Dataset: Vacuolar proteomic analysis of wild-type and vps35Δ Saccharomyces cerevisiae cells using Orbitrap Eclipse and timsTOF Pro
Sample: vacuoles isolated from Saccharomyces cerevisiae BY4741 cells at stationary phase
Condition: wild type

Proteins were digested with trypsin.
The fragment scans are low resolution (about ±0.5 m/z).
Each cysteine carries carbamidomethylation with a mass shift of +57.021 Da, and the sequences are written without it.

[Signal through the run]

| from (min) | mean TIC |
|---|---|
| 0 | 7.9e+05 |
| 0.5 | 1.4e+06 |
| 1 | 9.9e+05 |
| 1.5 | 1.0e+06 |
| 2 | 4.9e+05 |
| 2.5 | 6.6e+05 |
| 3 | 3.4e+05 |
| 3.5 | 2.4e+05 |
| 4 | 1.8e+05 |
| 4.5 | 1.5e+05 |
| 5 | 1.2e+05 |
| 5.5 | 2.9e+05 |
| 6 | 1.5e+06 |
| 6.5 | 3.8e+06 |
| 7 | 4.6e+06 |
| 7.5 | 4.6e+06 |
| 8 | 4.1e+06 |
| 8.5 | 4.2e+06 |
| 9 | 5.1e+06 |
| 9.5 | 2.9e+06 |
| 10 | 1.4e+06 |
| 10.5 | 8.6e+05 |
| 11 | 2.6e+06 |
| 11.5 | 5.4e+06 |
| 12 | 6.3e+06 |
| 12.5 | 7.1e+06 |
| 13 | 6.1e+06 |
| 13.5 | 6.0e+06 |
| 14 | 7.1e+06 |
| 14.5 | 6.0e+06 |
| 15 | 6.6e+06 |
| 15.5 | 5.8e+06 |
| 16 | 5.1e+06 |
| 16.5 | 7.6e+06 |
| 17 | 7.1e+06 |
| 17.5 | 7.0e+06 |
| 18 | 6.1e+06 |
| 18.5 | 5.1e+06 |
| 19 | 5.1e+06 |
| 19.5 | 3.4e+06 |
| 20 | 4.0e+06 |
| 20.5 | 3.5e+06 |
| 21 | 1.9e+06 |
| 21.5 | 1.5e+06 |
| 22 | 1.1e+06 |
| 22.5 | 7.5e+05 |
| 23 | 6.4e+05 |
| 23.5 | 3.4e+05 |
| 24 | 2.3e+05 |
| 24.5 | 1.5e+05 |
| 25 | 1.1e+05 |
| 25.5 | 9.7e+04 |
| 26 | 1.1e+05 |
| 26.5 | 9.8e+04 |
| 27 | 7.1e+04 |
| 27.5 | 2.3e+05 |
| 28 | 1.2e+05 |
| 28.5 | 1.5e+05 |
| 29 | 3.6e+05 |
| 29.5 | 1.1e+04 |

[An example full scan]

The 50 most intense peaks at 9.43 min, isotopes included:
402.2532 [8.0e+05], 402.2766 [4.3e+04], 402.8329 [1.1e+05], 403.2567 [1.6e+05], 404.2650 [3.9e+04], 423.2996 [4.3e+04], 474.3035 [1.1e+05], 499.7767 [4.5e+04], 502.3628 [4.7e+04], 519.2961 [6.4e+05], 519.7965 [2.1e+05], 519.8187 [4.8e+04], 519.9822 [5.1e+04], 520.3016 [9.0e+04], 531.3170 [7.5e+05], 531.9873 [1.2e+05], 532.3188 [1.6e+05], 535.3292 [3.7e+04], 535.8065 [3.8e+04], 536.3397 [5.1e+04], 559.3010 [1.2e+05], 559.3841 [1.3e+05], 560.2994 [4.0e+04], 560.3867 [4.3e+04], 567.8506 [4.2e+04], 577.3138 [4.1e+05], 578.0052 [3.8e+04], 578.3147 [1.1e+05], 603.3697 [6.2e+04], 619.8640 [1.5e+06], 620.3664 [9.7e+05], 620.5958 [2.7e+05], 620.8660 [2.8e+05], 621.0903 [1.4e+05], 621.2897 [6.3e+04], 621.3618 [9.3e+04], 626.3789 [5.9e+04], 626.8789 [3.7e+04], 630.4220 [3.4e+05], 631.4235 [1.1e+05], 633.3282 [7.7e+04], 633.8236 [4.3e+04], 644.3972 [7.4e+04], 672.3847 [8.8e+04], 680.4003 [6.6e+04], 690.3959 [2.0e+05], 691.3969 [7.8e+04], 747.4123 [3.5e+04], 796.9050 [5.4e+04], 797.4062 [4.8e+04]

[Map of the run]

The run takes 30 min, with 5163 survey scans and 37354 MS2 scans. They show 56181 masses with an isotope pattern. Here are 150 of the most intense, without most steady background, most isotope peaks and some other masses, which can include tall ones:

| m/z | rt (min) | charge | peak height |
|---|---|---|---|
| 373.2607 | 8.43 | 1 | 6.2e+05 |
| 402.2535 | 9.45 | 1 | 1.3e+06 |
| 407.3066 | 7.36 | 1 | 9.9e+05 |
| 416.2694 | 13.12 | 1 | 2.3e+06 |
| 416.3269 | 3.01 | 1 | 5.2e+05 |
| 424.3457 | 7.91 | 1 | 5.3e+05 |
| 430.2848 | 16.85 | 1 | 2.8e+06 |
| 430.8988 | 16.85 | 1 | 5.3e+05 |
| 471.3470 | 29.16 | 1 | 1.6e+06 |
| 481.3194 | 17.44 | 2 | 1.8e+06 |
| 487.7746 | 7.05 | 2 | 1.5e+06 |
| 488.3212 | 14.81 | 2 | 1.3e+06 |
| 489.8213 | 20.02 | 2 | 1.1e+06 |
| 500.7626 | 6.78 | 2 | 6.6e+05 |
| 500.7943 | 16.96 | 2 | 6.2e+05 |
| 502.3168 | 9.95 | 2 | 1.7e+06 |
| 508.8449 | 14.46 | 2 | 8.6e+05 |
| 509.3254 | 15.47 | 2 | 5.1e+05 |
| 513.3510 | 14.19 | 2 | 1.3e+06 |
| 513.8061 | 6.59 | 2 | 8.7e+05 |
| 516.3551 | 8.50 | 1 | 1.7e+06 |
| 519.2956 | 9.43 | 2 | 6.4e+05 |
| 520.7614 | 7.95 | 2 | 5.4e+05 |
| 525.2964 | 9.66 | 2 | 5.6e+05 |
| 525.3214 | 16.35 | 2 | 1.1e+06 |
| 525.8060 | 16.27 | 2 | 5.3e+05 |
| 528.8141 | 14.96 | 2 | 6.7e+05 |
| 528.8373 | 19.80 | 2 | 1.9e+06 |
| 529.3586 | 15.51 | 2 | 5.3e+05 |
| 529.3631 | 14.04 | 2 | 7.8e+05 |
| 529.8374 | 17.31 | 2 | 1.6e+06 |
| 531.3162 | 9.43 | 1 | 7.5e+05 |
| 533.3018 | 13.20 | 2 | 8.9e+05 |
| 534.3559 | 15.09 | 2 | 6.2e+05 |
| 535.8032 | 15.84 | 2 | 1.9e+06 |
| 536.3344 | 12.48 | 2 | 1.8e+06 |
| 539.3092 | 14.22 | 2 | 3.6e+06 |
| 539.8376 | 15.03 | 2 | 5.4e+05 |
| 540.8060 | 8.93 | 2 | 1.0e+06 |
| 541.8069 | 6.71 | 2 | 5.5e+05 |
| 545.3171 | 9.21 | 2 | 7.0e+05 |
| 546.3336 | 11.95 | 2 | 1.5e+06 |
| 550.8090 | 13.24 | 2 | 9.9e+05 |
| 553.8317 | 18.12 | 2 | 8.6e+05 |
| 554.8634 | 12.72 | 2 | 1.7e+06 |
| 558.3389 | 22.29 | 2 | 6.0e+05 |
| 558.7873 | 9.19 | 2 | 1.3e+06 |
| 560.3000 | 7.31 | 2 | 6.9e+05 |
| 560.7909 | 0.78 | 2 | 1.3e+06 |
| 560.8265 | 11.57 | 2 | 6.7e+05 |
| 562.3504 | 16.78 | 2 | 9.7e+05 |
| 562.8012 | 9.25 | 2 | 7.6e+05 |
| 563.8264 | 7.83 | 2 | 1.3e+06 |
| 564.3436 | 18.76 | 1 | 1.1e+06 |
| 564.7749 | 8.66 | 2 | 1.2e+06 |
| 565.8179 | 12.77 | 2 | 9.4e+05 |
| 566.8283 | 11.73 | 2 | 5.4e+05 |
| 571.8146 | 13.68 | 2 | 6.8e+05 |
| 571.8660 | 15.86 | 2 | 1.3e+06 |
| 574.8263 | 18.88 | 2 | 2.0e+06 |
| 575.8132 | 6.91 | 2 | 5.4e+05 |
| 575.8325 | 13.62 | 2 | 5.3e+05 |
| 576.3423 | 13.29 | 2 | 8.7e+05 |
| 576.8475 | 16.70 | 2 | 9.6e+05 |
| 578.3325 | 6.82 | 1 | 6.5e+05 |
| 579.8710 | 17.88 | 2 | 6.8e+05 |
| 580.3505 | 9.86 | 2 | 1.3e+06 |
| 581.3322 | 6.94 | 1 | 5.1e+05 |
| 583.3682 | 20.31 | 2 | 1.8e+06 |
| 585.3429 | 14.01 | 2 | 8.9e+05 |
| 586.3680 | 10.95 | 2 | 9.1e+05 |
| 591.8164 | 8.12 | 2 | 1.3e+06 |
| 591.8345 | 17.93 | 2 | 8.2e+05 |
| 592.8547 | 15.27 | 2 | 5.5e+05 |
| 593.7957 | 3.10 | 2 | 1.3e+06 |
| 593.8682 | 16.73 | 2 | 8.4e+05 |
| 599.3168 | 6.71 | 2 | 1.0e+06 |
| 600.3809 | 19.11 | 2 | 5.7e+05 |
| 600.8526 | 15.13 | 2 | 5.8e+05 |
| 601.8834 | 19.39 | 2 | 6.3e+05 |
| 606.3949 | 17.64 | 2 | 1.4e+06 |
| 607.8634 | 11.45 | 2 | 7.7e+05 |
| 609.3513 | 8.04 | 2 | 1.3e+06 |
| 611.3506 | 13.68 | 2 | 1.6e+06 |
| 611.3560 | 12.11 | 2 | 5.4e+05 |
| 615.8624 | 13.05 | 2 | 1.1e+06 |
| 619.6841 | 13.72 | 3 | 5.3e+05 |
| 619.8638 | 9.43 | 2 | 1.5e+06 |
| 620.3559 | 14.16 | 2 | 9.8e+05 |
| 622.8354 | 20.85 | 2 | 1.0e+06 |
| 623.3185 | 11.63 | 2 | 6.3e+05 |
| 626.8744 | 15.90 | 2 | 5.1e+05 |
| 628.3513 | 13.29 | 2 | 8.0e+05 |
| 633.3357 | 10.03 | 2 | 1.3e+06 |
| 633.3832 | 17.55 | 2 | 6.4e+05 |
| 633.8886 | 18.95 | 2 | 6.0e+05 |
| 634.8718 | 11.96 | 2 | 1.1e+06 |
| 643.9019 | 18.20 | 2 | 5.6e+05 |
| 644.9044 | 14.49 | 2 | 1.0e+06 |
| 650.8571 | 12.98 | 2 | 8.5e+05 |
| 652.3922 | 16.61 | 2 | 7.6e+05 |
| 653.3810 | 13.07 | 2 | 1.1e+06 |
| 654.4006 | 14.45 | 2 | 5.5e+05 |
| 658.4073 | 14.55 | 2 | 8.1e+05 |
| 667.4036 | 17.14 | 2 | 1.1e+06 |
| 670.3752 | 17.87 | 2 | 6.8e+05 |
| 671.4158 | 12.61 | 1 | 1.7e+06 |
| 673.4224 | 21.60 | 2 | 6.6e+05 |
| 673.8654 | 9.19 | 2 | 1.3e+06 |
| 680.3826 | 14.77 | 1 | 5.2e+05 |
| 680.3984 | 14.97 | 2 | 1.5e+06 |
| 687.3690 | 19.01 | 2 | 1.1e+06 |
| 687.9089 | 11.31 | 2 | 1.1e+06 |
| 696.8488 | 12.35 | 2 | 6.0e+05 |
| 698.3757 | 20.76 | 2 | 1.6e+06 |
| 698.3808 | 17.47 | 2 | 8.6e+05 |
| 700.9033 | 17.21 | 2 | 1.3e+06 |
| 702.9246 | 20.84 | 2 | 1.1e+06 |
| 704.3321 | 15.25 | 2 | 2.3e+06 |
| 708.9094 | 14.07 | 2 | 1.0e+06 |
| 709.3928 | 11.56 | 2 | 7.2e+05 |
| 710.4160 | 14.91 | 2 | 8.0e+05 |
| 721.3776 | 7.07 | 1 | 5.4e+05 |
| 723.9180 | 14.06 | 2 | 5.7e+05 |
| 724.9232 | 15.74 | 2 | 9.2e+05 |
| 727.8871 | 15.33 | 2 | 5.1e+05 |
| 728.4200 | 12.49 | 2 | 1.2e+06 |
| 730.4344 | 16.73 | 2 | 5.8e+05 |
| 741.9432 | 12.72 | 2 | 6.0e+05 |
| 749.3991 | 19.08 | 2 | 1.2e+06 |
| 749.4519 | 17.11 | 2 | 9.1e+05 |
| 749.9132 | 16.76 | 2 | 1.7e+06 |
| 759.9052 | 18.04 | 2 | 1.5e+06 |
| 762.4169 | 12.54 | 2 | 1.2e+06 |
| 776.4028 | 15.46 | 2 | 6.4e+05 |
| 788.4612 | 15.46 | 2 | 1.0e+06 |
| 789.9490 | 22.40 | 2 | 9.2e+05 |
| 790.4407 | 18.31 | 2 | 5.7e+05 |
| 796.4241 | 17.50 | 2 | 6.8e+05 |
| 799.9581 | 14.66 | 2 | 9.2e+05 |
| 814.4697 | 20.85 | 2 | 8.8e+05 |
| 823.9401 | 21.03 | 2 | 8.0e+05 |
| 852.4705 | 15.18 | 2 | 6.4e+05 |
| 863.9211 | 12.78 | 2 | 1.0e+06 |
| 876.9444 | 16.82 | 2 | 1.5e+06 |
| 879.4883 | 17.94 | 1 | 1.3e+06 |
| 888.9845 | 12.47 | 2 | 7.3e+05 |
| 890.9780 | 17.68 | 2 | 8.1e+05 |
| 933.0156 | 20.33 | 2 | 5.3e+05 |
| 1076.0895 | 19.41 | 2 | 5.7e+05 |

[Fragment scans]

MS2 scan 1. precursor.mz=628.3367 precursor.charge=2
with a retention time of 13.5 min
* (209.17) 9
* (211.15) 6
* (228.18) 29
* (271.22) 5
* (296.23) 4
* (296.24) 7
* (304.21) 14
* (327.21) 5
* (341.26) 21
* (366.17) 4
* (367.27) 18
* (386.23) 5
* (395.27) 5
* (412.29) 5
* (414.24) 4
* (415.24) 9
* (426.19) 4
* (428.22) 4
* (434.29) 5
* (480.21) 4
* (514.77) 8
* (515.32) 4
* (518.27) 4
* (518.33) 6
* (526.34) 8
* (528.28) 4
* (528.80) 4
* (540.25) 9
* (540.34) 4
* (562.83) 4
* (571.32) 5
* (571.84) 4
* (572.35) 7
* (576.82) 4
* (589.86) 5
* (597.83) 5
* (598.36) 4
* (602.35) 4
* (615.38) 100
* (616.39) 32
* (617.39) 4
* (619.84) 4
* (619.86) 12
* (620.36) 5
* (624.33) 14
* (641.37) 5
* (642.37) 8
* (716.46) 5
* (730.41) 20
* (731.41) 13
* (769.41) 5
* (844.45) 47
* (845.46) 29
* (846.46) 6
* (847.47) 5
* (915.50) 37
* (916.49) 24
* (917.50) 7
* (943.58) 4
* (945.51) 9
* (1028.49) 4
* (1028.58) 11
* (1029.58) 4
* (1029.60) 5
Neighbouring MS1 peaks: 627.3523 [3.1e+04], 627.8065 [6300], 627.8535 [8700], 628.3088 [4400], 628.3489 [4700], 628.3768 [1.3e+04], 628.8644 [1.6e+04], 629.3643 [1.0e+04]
First choice: LNLANDPTIER, probability 0.99
From: V-type proton ATPase subunit B (VMA2, P16140)
Annotated peaks:
211.15,b2-17
228.18,b2
304.21,y2
341.26,b3
395.27,b4-17
412.29,b4
514.77,y9^2
518.33,y4
526.34,b5
571.84,y10^2
598.36,y5-17
615.38,y5
616.39,y5 M+1
624.33,b6-17
641.37,b6
730.41,y6
844.45,y7
845.46,y7 M+1
915.50,y8
916.49,y8 M+1
1028.58,y9
1029.58,y9 M+1

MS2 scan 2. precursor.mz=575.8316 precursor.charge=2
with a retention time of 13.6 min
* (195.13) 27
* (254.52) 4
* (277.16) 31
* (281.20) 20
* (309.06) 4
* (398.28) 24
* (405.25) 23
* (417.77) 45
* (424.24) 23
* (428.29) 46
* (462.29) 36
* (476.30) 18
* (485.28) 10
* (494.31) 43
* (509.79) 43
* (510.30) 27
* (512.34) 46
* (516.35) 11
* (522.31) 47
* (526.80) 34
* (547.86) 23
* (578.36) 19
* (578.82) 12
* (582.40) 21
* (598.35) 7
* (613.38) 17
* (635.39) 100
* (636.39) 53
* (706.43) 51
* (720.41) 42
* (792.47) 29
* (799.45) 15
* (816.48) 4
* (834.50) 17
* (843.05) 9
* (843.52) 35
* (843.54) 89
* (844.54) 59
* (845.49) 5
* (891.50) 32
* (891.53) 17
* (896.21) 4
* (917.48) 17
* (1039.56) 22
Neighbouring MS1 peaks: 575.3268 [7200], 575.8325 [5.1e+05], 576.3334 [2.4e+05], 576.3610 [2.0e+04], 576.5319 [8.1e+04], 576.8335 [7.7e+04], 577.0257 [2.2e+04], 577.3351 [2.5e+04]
First choice: GHIDVLAQAVK, probability 0.99
From: Flavoprotein-like protein YCP4 (YCP4, P25349)
Annotated peaks:
195.13,b2
405.25,b4-18
417.77,b8^2
428.29,y4-17
516.35,y5
522.31,b5
635.39,b6
636.39,b6 M+1
706.43,b7
816.48,b8-18
834.50,b8
843.54,y8
844.54,y8 M+1

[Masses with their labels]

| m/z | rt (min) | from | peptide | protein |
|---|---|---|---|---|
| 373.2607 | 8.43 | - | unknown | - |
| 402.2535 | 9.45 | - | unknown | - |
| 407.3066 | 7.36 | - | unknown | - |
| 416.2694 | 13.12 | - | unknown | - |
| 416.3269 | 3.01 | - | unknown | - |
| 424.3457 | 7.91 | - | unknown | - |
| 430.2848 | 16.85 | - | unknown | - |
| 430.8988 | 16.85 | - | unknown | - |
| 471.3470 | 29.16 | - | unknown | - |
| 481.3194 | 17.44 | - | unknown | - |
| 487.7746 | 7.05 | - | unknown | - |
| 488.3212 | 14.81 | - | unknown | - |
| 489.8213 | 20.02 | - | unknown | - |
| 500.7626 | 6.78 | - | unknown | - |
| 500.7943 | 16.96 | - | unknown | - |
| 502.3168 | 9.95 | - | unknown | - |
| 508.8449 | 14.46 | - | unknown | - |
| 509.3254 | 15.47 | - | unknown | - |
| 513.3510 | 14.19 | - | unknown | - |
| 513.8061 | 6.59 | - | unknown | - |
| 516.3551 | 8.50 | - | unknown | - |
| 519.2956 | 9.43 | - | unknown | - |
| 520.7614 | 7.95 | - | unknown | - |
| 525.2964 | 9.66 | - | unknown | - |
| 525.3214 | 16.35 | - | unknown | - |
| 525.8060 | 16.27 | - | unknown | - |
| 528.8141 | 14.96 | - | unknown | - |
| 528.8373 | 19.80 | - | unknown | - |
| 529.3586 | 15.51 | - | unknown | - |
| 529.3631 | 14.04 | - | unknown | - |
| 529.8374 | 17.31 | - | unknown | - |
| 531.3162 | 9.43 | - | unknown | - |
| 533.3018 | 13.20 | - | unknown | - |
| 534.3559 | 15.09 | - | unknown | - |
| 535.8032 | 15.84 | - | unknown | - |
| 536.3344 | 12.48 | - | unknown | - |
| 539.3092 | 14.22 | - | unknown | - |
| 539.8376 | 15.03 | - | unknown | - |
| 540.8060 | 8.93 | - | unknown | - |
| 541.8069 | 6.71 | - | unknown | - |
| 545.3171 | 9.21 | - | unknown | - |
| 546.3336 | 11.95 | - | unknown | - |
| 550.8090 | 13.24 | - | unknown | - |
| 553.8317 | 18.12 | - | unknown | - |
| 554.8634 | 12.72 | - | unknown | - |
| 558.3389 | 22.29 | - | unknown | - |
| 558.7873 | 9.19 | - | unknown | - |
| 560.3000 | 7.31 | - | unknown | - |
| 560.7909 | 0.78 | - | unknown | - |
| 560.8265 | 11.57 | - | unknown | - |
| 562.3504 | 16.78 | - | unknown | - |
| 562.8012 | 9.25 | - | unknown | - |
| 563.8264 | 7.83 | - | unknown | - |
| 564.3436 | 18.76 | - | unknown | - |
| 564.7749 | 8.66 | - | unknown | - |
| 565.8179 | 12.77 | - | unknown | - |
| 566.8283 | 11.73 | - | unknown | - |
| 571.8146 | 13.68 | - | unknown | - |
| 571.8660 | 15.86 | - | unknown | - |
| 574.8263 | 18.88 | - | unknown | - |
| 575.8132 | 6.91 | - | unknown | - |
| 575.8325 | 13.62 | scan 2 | GHIDVLAQAVK | YCP4 |
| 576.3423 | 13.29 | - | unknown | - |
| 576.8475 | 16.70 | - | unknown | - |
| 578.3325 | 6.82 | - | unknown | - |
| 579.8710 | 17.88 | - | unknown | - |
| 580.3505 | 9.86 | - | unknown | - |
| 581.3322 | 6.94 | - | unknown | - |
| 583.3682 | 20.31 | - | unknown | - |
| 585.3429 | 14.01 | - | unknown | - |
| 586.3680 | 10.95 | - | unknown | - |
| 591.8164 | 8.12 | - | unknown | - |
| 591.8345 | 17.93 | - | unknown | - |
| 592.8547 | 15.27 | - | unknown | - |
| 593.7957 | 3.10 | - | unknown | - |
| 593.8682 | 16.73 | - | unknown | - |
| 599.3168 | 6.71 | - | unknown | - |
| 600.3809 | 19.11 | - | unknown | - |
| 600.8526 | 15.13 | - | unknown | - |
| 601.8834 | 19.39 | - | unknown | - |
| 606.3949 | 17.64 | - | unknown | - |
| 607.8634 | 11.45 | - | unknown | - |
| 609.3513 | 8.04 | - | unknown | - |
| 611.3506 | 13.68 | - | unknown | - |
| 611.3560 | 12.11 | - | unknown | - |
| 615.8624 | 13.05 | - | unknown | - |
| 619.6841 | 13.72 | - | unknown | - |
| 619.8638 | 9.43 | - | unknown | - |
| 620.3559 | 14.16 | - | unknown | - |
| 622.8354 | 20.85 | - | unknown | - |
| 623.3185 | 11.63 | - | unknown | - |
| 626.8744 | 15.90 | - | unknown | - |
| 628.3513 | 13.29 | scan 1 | LNLANDPTIER | VMA2 |
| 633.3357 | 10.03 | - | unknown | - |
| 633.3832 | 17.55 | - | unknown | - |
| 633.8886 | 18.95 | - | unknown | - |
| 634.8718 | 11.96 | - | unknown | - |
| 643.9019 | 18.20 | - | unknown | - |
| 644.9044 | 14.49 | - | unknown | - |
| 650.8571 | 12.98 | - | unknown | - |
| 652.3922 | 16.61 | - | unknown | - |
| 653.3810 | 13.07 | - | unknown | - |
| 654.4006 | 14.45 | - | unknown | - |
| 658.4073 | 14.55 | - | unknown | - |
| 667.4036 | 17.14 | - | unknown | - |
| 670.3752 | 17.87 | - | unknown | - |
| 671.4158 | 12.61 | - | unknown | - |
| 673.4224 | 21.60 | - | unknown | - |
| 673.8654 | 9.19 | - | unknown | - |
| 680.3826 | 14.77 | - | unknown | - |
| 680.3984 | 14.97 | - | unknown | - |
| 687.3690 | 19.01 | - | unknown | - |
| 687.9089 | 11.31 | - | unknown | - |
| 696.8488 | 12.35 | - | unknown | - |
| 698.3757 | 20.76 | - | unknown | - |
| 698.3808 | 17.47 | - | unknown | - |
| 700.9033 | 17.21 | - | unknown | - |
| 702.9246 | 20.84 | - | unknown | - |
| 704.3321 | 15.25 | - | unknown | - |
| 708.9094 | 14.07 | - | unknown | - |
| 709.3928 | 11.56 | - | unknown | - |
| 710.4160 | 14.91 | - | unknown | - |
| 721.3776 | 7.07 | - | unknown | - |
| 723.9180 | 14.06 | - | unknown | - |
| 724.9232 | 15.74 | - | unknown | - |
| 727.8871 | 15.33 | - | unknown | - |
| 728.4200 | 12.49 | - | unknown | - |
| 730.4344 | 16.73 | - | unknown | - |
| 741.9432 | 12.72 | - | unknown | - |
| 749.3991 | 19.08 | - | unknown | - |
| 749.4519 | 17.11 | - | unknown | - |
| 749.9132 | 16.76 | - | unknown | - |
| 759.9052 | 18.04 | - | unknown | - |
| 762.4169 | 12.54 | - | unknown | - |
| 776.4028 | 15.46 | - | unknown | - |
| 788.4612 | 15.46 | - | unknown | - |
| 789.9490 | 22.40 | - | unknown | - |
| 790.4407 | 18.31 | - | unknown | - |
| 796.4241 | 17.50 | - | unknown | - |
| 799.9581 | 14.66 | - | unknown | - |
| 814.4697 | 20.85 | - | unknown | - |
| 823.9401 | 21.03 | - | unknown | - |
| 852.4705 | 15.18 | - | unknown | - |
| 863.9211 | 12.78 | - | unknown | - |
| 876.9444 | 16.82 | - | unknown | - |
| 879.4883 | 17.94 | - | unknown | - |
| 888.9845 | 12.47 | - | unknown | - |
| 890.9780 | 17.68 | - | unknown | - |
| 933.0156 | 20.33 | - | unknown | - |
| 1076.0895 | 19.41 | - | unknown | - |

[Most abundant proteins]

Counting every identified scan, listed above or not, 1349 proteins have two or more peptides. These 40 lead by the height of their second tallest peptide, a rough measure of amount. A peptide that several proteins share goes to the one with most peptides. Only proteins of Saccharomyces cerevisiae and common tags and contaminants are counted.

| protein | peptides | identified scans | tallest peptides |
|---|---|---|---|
| Alcohol dehydrogenase 1 (ADH1, P00330) | 22 | 59 | 2.8e+05 1.1e+05 7300 |
| V-type proton ATPase subunit a, vacuolar isoform (VPH1, P32563) | 69 | 192 | 1.6e+05 6.7e+04 1.1e+04 |
| ATP-dependent bile acid permease (YBT1, P32386) | 81 | 171 | 8.0e+04 6.5e+04 3.9e+04 |
| Pyruvate kinase 1 (CDC19, P00549) | 31 | 70 | 1.1e+05 6.3e+04 4900 |
| Sphingolipid long chain base-responsive protein LSP1 (LSP1, Q12230) | 15 | 38 | 2.1e+05 6.2e+04 2200 |
| Intermembrane lipid transfer protein VPS13 (VPS13, Q07878) | 59 | 98 | 7.2e+04 6.1e+04 2.4e+04 |
| Small ribosomal subunit protein uS3 (RPS3, P05750) | 13 | 32 | 5.4e+04 4.6e+04 5900 |
| ATP synthase subunit gamma, mitochondrial (ATP3, P38077) | 10 | 21 | 1.8e+05 4.6e+04 780 |
| 25S rRNA (cytosine(2870)-C(5))-methyltransferase (NOP2, P40991) | 5 | 8 | 5.9e+05 4.2e+04 6700 |
| V-type proton ATPase subunit B (VMA2, P16140) | 88 | 230 | 8.0e+05 4.1e+04 1.5e+04 |
| Vacuolar protein 8 (VAC8, P39968) | 49 | 99 | 1.4e+05 4.1e+04 2.1e+04 |
| Tricalbin-3 (TCB3, Q03640) | 30 | 55 | 4.4e+04 3.4e+04 5100 |
| Hydroxymethylglutaryl-CoA synthase (ERG13, P54839) | 6 | 8 | 1.7e+05 3.4e+04 5400 |
| Inorganic pyrophosphatase (IPP1, P00817) | 18 | 47 | 3.6e+04 3.3e+04 1.5e+04 |
| Vacuolar aminopeptidase 1 (APE1, P14904) | 48 | 127 | 5.0e+04 3.2e+04 1.1e+04 |
| 5-methyltetrahydropteroyltriglutamate--homocysteine methyltransferase (MET6, P05694) | 21 | 27 | 1.6e+05 3.1e+04 1.8e+04 |
| Phosphatidylinositol-3-phosphatase SAC1 (SAC1, P32368) | 22 | 41 | 1.6e+05 2.9e+04 2600 |
| Cysteine desulfurase, mitochondrial (NFS1, P25374) | 4 | 4 | 6.7e+04 2.9e+04 0 |
| Saccharopine dehydrogenase [NAD(+), L-lysine-forming] (LYS1, P38998) | 3 | 4 | 9.5e+04 2.7e+04 0 |
| Endoplasmic reticulum chaperone BiP (KAR2, P16474) | 36 | 90 | 3.6e+04 2.5e+04 1.8e+04 |
| E3 ubiquitin-protein ligase PEP5 (PEP5, P12868) | 15 | 25 | 2.9e+04 2.5e+04 4600 |
| Protein MLP1 (MLP1, Q02455) | 9 | 9 | 5.4e+04 2.4e+04 0 |
| Serine palmitoyltransferase 1 (LCB1, P25045) | 8 | 16 | 4.8e+04 2.3e+04 0 |
| V-type proton ATPase catalytic subunit A (VMA1, P17255) | 81 | 229 | 3.1e+04 2.2e+04 7500 |
| Acetyl-CoA carboxylase (ACC1, Q00955) | 36 | 61 | 6.0e+04 2.2e+04 1.0e+04 |
| Protease 1 (P15636, Achromobacter lyticus), a common contaminant | 19 | 53 | 3.7e+04 2.2e+04 1100 |
| Phosphoenolpyruvate carboxykinase (ATP) (PCK1, P10963) | 14 | 28 | 2.8e+04 2.2e+04 9700 |
| Protein translocation protein SEC63 (SEC63, P14906) | 10 | 20 | 4.6e+04 2.1e+04 770 |
| Dipeptidyl aminopeptidase B (DAP2, P18962) | 43 | 74 | 1.3e+05 2.0e+04 1.1e+04 |
| Serine hydroxymethyltransferase, cytosolic (SHM2, P37291) | 29 | 61 | 5.0e+04 2.0e+04 1.3e+04 |
| Vacuolar protein sorting-associated protein 1 (VPS1, P21576) | 39 | 89 | 4.6e+04 1.9e+04 5900 |
| ATP synthase subunit beta, mitochondrial (ATP2, P00830) | 31 | 67 | 2.4e+04 1.9e+04 1.7e+04 |
| Probable ATP-dependent permease (ADP1, P25371) | 21 | 46 | 3.3e+04 1.9e+04 9700 |
| Histidine biosynthesis trifunctional protein (HIS4, P00815) | 10 | 16 | 4.5e+04 1.9e+04 970 |
| Aminopeptidase 2, mitochondrial (APE2, P32454) | 18 | 30 | 2.4e+04 1.7e+04 140 |
| 3-hydroxy-3-methylglutaryl-coenzyme A reductase 1 (HMG1, P12683) | 6 | 9 | 1.7e+04 1.7e+04 3300 |
| ATP synthase subunit alpha, mitochondrial (ATP1, P07251) | 23 | 38 | 4.1e+04 1.6e+04 5500 |
| N-terminal acetyltransferase B complex subunit MDM20 (MDM20, Q12387) | 12 | 17 | 2.2e+04 1.6e+04 9200 |
| Vacuole morphology and inheritance protein 14 (VAC14, Q06708) | 9 | 12 | 1.0e+05 1.6e+04 220 |
| Small ribosomal subunit protein eS7B (RPS7B, P48164) | 4 | 9 | 1.0e+05 1.6e+04 0 |